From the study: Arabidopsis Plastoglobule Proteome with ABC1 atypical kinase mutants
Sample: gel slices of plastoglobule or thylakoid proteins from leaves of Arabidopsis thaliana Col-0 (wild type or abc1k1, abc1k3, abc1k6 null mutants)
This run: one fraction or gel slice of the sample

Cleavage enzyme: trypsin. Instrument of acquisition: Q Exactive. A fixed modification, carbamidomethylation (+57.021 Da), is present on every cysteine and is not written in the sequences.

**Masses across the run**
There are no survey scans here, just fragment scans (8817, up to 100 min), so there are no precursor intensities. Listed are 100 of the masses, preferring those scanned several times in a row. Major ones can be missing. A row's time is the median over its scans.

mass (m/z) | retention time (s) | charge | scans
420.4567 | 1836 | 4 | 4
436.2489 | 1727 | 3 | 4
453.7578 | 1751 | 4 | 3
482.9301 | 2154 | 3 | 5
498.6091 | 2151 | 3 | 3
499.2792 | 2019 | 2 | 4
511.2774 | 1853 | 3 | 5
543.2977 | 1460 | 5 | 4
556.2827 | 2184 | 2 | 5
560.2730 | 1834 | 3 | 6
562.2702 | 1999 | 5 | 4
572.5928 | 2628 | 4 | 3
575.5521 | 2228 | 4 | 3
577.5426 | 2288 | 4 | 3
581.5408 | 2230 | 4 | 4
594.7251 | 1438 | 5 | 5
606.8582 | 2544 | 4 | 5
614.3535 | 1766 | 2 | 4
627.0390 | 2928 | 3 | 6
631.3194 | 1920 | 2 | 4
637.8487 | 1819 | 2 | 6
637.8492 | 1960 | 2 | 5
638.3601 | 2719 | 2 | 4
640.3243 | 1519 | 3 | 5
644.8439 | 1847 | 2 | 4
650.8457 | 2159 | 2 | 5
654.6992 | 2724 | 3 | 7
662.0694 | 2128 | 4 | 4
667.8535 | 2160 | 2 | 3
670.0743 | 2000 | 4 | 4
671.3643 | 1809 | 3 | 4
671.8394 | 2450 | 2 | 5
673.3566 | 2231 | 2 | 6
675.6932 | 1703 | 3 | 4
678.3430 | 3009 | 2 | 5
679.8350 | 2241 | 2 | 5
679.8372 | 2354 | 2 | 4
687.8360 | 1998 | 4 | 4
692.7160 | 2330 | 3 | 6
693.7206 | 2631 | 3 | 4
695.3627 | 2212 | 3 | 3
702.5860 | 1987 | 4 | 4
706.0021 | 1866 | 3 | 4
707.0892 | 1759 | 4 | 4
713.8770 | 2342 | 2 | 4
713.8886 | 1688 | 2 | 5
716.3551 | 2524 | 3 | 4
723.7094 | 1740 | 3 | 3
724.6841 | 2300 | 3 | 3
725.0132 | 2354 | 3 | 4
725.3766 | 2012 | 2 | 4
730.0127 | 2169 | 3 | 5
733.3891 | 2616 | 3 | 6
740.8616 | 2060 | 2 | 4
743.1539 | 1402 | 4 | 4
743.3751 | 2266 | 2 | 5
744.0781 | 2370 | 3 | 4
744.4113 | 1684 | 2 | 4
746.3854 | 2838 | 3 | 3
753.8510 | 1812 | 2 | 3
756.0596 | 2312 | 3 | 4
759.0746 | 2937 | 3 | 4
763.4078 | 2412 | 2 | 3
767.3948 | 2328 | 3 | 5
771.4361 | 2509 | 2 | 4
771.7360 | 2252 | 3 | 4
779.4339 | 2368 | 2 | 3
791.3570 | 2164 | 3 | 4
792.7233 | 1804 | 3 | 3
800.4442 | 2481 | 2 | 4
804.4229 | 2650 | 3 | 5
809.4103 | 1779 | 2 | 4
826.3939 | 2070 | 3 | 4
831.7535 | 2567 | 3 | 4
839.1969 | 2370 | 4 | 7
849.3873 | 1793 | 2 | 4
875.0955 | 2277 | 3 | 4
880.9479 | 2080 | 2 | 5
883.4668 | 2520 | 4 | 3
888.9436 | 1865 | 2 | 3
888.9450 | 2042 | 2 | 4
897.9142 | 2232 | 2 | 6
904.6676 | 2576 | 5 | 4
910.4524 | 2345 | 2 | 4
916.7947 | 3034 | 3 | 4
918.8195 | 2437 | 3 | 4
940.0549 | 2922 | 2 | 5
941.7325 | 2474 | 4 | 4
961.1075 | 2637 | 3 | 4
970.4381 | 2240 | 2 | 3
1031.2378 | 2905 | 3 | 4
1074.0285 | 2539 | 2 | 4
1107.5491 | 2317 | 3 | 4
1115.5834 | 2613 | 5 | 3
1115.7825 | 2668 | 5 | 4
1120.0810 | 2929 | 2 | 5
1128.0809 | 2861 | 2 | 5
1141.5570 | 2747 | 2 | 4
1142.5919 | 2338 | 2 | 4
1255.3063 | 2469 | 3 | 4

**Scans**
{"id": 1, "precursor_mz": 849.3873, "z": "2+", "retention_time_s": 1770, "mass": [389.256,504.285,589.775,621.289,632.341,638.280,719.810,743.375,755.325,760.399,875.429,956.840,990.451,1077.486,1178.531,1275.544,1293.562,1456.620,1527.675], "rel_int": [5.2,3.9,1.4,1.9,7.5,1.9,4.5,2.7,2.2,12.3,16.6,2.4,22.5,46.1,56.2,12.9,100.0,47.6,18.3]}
Possible sequences:
- GLAYDTSDDQQDITR | firm, 99%
Protein: Ribulose bisphosphate carboxylase/oxygenase activase, chloroplastic (RCA, P10896)
Labelled peaks: {"389.26": "y3", "504.29": "y4", "632.34": "y5", "760.40": "y6", "875.43": "y7", "990.45": "y8", "1077.49": "y9", "1178.53": "y10", "589.78": "y10²⁺", "1293.56": "y11", "1456.62": "y12", "1527.68": "y13", "621.29": "b6", "743.38": "y6-NH3", "1275.54": "y11-H2O", "638.28": "y11-H2O²⁺", "719.81": "y12-H2O²⁺", "755.33": "y13-H2O²⁺"}

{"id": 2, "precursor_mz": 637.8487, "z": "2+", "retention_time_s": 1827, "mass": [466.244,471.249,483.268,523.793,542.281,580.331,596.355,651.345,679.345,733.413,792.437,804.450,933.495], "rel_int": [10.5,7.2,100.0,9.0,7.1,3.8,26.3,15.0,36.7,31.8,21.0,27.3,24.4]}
Possible sequences:
- DLLEAHIPPGGR | firm, 99%
Protein: Photosystem I P700 chlorophyll a apoprotein A2 (psaB, P56767)
Labelled peaks: {"483.27": "y5", "596.36": "y6", "733.41": "y7", "804.45": "y8", "933.50": "y9", "523.79": "y10²⁺", "580.33": "y11²⁺", "471.25": "b4", "542.28": "b5", "679.35": "b6", "792.44": "b7", "466.24": "y5-NH3", "651.35": "a6"}

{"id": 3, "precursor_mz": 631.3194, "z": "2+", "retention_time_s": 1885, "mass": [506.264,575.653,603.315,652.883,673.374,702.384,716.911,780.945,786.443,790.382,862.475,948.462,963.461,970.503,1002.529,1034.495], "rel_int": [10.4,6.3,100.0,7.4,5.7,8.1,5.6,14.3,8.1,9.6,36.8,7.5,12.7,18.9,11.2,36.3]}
Possible sequences:
- NIANM[Oxidation]VPPFDK | firm, 99%
Protein: Beta carbonic anhydrase 1, chloroplastic (BCA1, P27140) (or a close relative)
Labelled peaks: {"506.26": "y4", "603.32": "y5", "702.38": "y6", "963.46": "y8", "1034.50": "y9", "970.50": "y9-CH4SO"}

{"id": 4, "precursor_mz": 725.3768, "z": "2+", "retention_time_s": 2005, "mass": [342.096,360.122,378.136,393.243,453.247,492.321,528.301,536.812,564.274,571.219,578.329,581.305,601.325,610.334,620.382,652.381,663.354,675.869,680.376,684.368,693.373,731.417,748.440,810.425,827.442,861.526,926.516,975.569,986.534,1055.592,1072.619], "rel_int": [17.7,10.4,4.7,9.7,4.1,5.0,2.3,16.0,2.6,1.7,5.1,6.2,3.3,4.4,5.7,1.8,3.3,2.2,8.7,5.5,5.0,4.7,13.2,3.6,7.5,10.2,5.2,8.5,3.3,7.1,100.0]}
Possible sequences:
- ETM[Oxidation]PNIQQVFVK | firm, 99%
Protein: Ferredoxin-dependent glutamate synthase 1, chloroplastic/mitochondrial (GLU1, Q9ZNZ7)
Labelled peaks: {"492.32": "y4", "620.38": "y5", "748.44": "y6", "861.53": "y7", "975.57": "y8", "1072.62": "y9", "536.81": "y9²⁺", "610.33": "y10²⁺", "378.14": "b3", "731.42": "y6-NH3", "1055.59": "y9-NH3", "528.30": "y9-NH3²⁺", "360.12": "b3-H2O", "571.22": "b5-H2O", "453.25": "internal PNIQ", "581.31": "internal PNIQQ", "680.38": "internal PNIQQV"}

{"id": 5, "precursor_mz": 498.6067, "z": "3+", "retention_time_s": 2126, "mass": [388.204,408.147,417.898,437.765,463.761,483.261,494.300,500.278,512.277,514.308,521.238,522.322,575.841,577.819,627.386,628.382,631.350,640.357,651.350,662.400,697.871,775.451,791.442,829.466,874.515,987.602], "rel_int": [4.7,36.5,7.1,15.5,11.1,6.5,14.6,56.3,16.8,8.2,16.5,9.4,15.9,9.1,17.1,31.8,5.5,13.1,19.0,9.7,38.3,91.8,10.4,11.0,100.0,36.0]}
Possible sequences:
- VDEYIVFKPLDR | firm, 99%
Protein: Chaperone protein ClpB3, chloroplastic (CLPB3, Q9LF37)
Labelled peaks: {"500.28": "y4", "628.38": "y5", "775.45": "y6", "874.52": "y7", "437.77": "y7²⁺", "987.60": "y8", "494.30": "y8²⁺", "575.84": "y9²⁺", "640.36": "y10²⁺", "697.87": "y11²⁺", "483.26": "y4-NH3", "631.35": "y10-H2O²⁺", "651.35": "b11-H2O²⁺"}

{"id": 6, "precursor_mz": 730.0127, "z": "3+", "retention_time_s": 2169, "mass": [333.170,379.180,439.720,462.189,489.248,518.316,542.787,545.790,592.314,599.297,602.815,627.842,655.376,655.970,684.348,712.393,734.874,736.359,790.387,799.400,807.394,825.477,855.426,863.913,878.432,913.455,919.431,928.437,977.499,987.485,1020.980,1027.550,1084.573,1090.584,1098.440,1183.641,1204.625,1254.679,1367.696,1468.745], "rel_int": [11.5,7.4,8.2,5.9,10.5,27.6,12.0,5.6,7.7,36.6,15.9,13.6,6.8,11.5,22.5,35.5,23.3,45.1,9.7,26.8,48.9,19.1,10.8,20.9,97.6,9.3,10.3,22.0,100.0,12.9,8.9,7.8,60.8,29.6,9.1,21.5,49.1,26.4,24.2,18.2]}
Possible sequences:
- FGQEEETYNIVAAHGYFGR | firm, 99%
Protein: Photosystem II protein D1 (psbA, P83755)
Labelled peaks: {"599.30": "y5", "736.36": "y6", "807.39": "y7", "878.43": "y8", "439.72": "y8²⁺", "977.50": "y9", "489.25": "y9²⁺", "1090.58": "y10", "545.79": "y10²⁺", "1204.63": "y11", "602.82": "y11²⁺", "1367.70": "y12", "684.35": "y12²⁺", "1468.75": "y13", "734.87": "y13²⁺", "799.40": "y14²⁺", "863.91": "y15²⁺", "928.44": "y16²⁺", "1020.98": "y18²⁺", "1098.44": "b9", "790.39": "y14-H2O²⁺", "919.43": "y16-H2O²⁺"}

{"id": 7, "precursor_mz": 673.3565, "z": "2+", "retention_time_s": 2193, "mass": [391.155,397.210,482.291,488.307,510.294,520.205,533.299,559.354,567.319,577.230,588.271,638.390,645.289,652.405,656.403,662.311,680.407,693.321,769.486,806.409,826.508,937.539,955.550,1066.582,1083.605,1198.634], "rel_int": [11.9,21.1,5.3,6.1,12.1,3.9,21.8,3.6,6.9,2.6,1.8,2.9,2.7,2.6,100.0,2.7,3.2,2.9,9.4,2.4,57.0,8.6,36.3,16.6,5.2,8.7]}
Possible sequences:
- FDQEGLPADLIK | firm, 99%
Protein: Lipoxygenase 2, chloroplastic (LOX2, P38418)
Labelled peaks: {"488.31": "y4", "559.35": "y5", "656.40": "y6", "769.49": "y7", "826.51": "y8", "955.55": "y9", "1083.61": "y10", "1198.63": "y11", "391.16": "b3", "520.21": "b4", "577.23": "b5", "638.39": "y6-H2O", "937.54": "y9-H2O", "1066.58": "y10-NH3", "533.30": "y10-H2O²⁺", "397.21": "internal EGLP", "510.29": "internal PADLI"}

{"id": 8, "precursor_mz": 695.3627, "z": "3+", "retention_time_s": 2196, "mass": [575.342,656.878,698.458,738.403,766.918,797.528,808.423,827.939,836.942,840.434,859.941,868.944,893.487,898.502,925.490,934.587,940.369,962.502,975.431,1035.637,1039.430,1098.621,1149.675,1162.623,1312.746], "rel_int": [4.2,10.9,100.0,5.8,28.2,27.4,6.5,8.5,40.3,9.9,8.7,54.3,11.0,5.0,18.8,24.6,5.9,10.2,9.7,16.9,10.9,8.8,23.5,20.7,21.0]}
Possible sequences:
- SFIGM[Oxidation]GYYNTHVPTVILR | firm, 99%
Protein: Glycine dehydrogenase (decarboxylating) 1, mitochondrial (GLDP1, Q94B78)
Labelled peaks: {"698.46": "y6", "797.53": "y7", "934.59": "y8", "1035.64": "y9", "1149.68": "y10", "575.34": "y10²⁺", "1312.75": "y11", "656.88": "y11²⁺", "738.40": "y12²⁺", "766.92": "y13²⁺", "840.43": "y14²⁺", "868.94": "y15²⁺", "925.49": "y16²⁺", "836.94": "y15-CH4SO²⁺", "859.94": "y15-H2O²⁺", "893.49": "y16-CH4SO²⁺"}

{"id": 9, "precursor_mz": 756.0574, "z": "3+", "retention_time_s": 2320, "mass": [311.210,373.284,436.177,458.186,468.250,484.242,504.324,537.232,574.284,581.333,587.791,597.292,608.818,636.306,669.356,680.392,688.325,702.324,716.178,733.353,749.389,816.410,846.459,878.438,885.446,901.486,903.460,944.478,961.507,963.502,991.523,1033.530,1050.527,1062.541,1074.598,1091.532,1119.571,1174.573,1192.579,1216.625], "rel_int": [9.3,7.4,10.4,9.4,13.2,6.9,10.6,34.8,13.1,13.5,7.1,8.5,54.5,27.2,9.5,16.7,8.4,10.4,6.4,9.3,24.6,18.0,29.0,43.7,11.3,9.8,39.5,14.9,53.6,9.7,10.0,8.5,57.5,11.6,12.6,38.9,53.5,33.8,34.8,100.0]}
Possible sequences:
- YAKPESGIGFPGALELVTECK | firm, 99%
Protein: Protein SUPPRESSOR OF QUENCHING 1, chloroplastic (SOQ1, Q8VZ10)
Labelled peaks: {"537.23": "y4", "636.31": "y5", "749.39": "y6", "878.44": "y7", "991.52": "y8", "1062.54": "y9", "1119.57": "y10", "1216.63": "y11", "608.82": "y11²⁺", "733.35": "b7", "903.46": "b9", "1050.53": "b10", "885.45": "b9-H2O", "484.24": "internal PESGI", "581.33": "internal PGALEL"}

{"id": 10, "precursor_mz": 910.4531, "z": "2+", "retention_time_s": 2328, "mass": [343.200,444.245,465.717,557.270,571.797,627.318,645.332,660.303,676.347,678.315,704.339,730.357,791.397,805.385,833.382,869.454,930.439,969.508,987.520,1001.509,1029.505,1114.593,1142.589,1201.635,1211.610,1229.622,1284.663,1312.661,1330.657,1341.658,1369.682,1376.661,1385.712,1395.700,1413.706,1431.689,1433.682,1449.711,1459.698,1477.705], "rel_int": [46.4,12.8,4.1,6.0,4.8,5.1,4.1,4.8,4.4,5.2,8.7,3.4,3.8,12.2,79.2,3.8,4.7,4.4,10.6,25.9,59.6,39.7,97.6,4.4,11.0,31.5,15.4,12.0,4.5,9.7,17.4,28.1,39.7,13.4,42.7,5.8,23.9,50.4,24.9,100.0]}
Possible sequences:
- GIDRDFEPVLSM[Oxidation]TPLN | firm, 99%
Protein: Photosystem II CP43 reaction center protein (psbC, P56778)
Labelled peaks: {"343.20": "y3", "444.25": "y4", "678.32": "y6", "791.40": "y7", "987.52": "y9", "557.27": "b5", "704.34": "b6", "833.38": "b7", "930.44": "b8", "465.72": "b8²⁺", "1029.51": "b9", "1142.59": "b10", "571.80": "b10²⁺", "1229.62": "b11", "1376.66": "b12", "1477.71": "b13", "660.30": "y6-H2O", "969.51": "y9-H2O", "1211.61": "b11-H2O", "1312.66": "b12-CH4SO", "1413.71": "b13-CH4SO", "1459.70": "b13-H2O", "730.36": "b13-H2O²⁺", "676.35": "a6", "805.39": "a7", "1001.51": "a9", "1114.59": "a10", "1449.71": "a13", "645.33": "internal PVLSM[Oxidation]T"}

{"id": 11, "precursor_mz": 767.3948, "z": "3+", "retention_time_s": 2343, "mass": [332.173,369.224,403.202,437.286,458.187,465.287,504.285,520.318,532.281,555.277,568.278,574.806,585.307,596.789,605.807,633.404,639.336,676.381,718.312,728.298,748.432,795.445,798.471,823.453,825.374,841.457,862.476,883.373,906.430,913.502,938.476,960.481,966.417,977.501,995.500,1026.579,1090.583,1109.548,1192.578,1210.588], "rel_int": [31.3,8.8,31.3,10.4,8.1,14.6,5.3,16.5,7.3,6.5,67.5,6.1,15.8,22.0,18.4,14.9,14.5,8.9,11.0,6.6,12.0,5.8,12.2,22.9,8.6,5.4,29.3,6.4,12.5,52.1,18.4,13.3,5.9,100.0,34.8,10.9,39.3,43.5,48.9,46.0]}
Possible sequences:
- IITHPNFN[Deamidated]GNTLDNDIM[Oxidation]LIK | firm, 99%
Protein: Trypsin (P00761, Sus scrofa), a common contaminant
Labelled peaks: {"520.32": "y4", "633.40": "y5", "748.43": "y6", "862.48": "y7", "977.50": "y8", "1090.58": "y9", "465.29": "b4", "676.38": "b6", "823.45": "b7", "938.48": "b8", "995.50": "b9", "1109.55": "b10", "555.28": "b10²⁺", "1210.59": "b11", "605.81": "b11²⁺", "798.47": "y7-CH4SO", "913.50": "y8-CH4SO", "960.48": "y8-NH3", "1192.58": "b11-H2O", "596.79": "b11-H2O²⁺", "437.29": "a4", "458.19": "internal LDND"}

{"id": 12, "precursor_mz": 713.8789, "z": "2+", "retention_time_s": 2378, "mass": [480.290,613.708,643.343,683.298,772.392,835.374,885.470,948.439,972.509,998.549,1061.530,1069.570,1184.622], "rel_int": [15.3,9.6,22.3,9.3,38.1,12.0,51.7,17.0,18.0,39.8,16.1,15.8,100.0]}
Possible sequences:
- LEGELLEYYGLK | firm, 99%
Protein: Protein CHUP1, chloroplastic (CHUP1, Q9LI74)
Labelled peaks: {"480.29": "y4", "643.34": "y5", "772.39": "y6", "885.47": "y7", "998.55": "y8", "1184.62": "y10"}

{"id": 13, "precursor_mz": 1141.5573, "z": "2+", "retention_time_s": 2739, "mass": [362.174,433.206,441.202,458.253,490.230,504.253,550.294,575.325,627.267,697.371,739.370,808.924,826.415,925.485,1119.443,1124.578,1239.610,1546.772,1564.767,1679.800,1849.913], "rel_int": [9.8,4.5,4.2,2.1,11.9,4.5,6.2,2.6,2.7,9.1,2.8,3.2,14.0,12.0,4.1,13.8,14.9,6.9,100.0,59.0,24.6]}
Possible sequences:
- DVFAGIDPDLDAQVEFGAFQK | firm, 99%
Protein: Photosystem II CP47 reaction center protein (psbB, P56777)
Labelled peaks: {"550.29": "y5", "697.37": "y6", "826.42": "y7", "925.49": "y8", "1124.58": "y10", "1239.61": "y11", "1564.77": "y14", "1679.80": "y15", "1849.91": "y17", "362.17": "b3", "433.21": "b4", "490.23": "b5", "1546.77": "y14-H2O", "441.20": "internal IDPD"}

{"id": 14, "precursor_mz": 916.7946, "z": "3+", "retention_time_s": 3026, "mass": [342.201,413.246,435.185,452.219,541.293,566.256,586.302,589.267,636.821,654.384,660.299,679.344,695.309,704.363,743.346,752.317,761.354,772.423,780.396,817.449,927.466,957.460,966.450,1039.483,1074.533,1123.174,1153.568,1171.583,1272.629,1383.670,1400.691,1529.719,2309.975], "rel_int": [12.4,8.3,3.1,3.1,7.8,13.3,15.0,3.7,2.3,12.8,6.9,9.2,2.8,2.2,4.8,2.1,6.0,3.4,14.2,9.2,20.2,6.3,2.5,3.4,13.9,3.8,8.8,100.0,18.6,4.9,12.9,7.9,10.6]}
Possible sequences:
- DLLAQLYPSFAEGATPFFTLNW[Dioxidation]SK | good, 90%
Protein: Photosystem I P700 chlorophyll a apoprotein A1 (psaA, P56766)
Labelled peaks: {"452.22": "y3", "566.26": "y4", "679.34": "y5", "780.40": "y6", "927.47": "y7", "1074.53": "y8", "1171.58": "y9", "586.30": "y9²⁺", "1272.63": "y10", "636.82": "y10²⁺", "1400.69": "y12", "1529.72": "y13", "966.45": "y17²⁺", "342.20": "b3", "413.25": "b4", "541.29": "b5", "654.38": "b6", "817.45": "b7", "435.19": "y3-NH3", "1153.57": "y9-H2O", "1383.67": "y12-NH3", "957.46": "y17-H2O²⁺", "1039.48": "y18-NH3²⁺", "589.27": "internal PSFAEG"}

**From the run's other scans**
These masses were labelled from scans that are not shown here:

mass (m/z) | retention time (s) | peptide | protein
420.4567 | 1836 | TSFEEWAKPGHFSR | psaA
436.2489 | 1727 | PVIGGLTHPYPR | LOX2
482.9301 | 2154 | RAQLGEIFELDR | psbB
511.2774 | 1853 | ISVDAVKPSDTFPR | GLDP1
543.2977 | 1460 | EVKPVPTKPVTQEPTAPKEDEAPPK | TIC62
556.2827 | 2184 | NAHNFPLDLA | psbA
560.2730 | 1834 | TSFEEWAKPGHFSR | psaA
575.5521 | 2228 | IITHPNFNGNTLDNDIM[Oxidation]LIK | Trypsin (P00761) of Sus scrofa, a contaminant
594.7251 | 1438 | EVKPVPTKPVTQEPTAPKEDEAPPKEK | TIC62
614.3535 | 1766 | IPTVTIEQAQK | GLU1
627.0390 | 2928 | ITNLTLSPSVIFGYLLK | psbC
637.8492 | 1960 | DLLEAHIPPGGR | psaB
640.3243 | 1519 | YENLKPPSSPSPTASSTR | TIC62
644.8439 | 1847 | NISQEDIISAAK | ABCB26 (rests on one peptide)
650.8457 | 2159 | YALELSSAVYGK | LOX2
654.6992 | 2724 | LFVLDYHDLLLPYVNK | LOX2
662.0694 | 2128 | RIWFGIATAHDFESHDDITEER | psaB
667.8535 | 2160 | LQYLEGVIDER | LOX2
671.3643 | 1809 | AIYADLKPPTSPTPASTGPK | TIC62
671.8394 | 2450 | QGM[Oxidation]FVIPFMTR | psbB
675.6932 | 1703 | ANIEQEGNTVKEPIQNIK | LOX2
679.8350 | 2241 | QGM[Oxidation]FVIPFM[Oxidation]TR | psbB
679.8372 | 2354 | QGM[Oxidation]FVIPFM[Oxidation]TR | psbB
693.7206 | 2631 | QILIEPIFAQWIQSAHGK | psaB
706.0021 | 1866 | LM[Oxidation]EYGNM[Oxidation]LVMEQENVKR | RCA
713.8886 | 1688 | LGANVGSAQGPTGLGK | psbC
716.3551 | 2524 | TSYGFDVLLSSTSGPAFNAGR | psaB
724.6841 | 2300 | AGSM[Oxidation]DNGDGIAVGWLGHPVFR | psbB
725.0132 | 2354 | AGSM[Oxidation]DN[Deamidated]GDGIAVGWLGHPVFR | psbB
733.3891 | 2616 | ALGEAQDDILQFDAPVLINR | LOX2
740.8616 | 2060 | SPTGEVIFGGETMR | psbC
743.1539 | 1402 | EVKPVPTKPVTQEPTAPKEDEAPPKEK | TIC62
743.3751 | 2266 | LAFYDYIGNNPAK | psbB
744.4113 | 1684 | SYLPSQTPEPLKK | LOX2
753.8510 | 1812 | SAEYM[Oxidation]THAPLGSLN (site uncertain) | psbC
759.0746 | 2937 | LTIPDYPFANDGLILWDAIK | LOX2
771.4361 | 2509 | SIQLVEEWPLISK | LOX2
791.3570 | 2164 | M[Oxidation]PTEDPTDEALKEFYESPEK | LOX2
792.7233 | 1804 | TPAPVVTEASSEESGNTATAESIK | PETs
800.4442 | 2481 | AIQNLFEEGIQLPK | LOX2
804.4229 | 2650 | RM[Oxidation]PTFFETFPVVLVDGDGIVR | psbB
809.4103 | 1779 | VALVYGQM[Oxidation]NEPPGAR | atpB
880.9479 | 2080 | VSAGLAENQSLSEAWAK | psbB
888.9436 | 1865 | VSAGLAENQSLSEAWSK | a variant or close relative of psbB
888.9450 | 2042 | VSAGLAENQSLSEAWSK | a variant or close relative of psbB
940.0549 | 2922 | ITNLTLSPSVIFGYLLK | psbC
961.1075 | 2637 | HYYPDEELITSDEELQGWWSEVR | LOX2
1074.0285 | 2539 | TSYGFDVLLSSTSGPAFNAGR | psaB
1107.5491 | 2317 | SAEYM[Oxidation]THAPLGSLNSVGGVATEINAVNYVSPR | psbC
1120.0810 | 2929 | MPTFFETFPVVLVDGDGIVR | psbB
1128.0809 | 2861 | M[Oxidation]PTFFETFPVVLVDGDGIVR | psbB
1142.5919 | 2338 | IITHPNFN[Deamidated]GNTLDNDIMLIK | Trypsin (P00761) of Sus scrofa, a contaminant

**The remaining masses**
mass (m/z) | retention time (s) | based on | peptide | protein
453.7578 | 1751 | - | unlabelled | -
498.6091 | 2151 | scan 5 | VDEYIVFKPLDR | CLPB3
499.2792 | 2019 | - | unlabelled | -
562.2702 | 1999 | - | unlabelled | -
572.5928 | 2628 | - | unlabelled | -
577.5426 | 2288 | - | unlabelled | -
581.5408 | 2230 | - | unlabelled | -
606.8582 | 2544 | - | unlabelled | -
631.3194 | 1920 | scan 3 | NIANM[Oxidation]VPPFDK | BCA1 (or a close relative)
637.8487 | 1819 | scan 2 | DLLEAHIPPGGR | psaB
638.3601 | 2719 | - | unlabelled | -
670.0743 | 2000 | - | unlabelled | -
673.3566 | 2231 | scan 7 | FDQEGLPADLIK | LOX2
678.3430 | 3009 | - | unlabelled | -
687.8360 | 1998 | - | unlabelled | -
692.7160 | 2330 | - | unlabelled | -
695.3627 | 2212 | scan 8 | SFIGM[Oxidation]GYYNTHVPTVILR | GLDP1
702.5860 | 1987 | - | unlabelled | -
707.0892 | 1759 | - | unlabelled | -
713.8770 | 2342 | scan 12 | LEGELLEYYGLK | CHUP1
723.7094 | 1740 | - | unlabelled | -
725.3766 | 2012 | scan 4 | ETM[Oxidation]PNIQQVFVK | GLU1
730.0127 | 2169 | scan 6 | FGQEEETYNIVAAHGYFGR | psbA
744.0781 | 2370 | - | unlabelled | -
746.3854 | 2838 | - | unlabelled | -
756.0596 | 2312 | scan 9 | YAKPESGIGFPGALELVTECK | SOQ1
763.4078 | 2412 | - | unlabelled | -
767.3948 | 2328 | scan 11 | IITHPNFN[Deamidated]GNTLDNDIM[Oxidation]LIK | Trypsin (P00761) of Sus scrofa, a contaminant
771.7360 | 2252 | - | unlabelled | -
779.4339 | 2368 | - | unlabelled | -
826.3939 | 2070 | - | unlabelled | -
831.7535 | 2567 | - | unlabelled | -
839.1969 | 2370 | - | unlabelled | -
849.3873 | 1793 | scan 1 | GLAYDTSDDQQDITR | RCA
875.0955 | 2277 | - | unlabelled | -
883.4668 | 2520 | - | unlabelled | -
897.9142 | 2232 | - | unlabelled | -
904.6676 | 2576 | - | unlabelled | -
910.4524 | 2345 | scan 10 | GIDRDFEPVLSM[Oxidation]TPLN | psbC
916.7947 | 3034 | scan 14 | DLLAQLYPSFAEGATPFFTLNW[Dioxidation]SK | psaA
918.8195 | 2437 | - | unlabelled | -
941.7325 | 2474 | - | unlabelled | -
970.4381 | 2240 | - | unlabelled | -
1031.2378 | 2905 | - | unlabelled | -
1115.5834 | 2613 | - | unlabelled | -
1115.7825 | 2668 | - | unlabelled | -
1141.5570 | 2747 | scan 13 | DVFAGIDPDLDAQVEFGAFQK | psbB
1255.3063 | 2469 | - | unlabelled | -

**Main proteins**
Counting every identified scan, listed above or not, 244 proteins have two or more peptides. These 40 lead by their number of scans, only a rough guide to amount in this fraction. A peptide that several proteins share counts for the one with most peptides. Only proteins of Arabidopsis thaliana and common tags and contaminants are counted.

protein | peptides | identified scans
Trypsin (P00761, Sus scrofa), a common contaminant | 20 | 236
Lipoxygenase 2, chloroplastic (LOX2, P38418) | 67 | 216
Photosystem II CP47 reaction center protein (psbB, P56777) | 25 | 167
Ferredoxin-dependent glutamate synthase 1, chloroplastic/mitochondrial (GLU1, Q9ZNZ7) | 60 | 158
Photosystem II CP43 reaction center protein (psbC, P56778) | 25 | 112
Photosystem I P700 chlorophyll a apoprotein A1 (psaA, P56766) | 28 | 94
Glycine dehydrogenase (decarboxylating) 1, mitochondrial (GLDP1, Q94B78) | 36 | 90
Protein TIC 62, chloroplastic (TIC62, Q8H0U5) | 27 | 77
Photosystem I P700 chlorophyll a apoprotein A2 (psaB, P56767) | 19 | 64
Chaperone protein ClpC1, chloroplastic (CLPC1, Q9FI56) | 30 | 59
Ribulose bisphosphate carboxylase/oxygenase activase, chloroplastic (RCA, P10896) | 19 | 54
Polyprotein of EF-Ts, chloroplastic (PETs, Q9SZD6) | 31 | 51
Magnesium-chelatase subunit ChlH, chloroplastic (CHLH, Q9FNB0) | 32 | 46
Presequence protease 1, chloroplastic/mitochondrial (PREP1, Q9LJL3) | 27 | 40
ATP synthase subunit beta, chloroplastic (atpB, P19366) | 16 | 36
Protein TIC110, chloroplastic (TIC110, Q8LPR9) | 26 | 35
Alpha-glucan phosphorylase 1 (PHS1, Q9LIB2) | 25 | 35
Protein translocase subunit SECA1, chloroplastic (SECA1, Q9SYI0) | 21 | 35
Protein SUPPRESSOR OF QUENCHING 1, chloroplastic (SOQ1, Q8VZ10) | 21 | 34
Puromycin-sensitive aminopeptidase (MPA1, Q8H0S9) | 23 | 32
Aconitate hydratase 3, mitochondrial (ACO3, Q9SIB9) | 20 | 32
Probable transmembrane GTPase FZO-like, chloroplastic (FZL, Q1KPV0) | 20 | 30
Alpha-glucan phosphorylase 2, cytosolic (PHS2, Q9SD76) | 19 | 28
Photosystem II D2 protein (psbD, P56761) | 10 | 28
Alpha-glucan water dikinase 1, chloroplastic (GWD1, Q9SAC6) | 21 | 27
Glycine dehydrogenase (decarboxylating) 2, mitochondrial (GLDP2, O80988) | 15 | 27
ATP synthase subunit alpha, chloroplastic (atpA, P56757) | 10 | 24
Probable phosphoribosylformylglycinamidine synthase, chloroplastic/mitochondrial (At1g74260, Q9M8D3) | 20 | 22
Carbamoyl phosphate synthase arginine-specific large chain, chloroplastic (CARB, Q42601) | 17 | 22
Chaperone protein ClpB3, chloroplastic (CLPB3, Q9LF37) | 15 | 22
Photosystem II protein D1 (psbA, P83755) | 7 | 22
Tripeptidyl-peptidase 2 (TPP2, F4JVN6) | 20 | 20
Alpha-amylase 3, chloroplastic (AMY3, Q94A41) | 18 | 20
DNA gyrase subunit A, chloroplastic/mitochondrial (GYRA, Q9CAF6) | 13 | 20
Probable glutamyl endopeptidase, chloroplastic (GEP, Q8VZF3) | 14 | 19
Clathrin heavy chain 2 (CHC2, Q0WLB5) | 17 | 18
2-oxoglutarate dehydrogenase, mitochondrial (At3g55410, F4IWV2) | 15 | 18
Phosphoglucan, water dikinase, chloroplastic (GWD3, Q6ZY51) | 12 | 18
Aconitate hydratase 2, mitochondrial (ACO2, Q94A28) | 12 | 18
Helicase ATP-binding domain-containing protein (C24_LOCUS23628, A0A5S9YAS0) | 12 | 18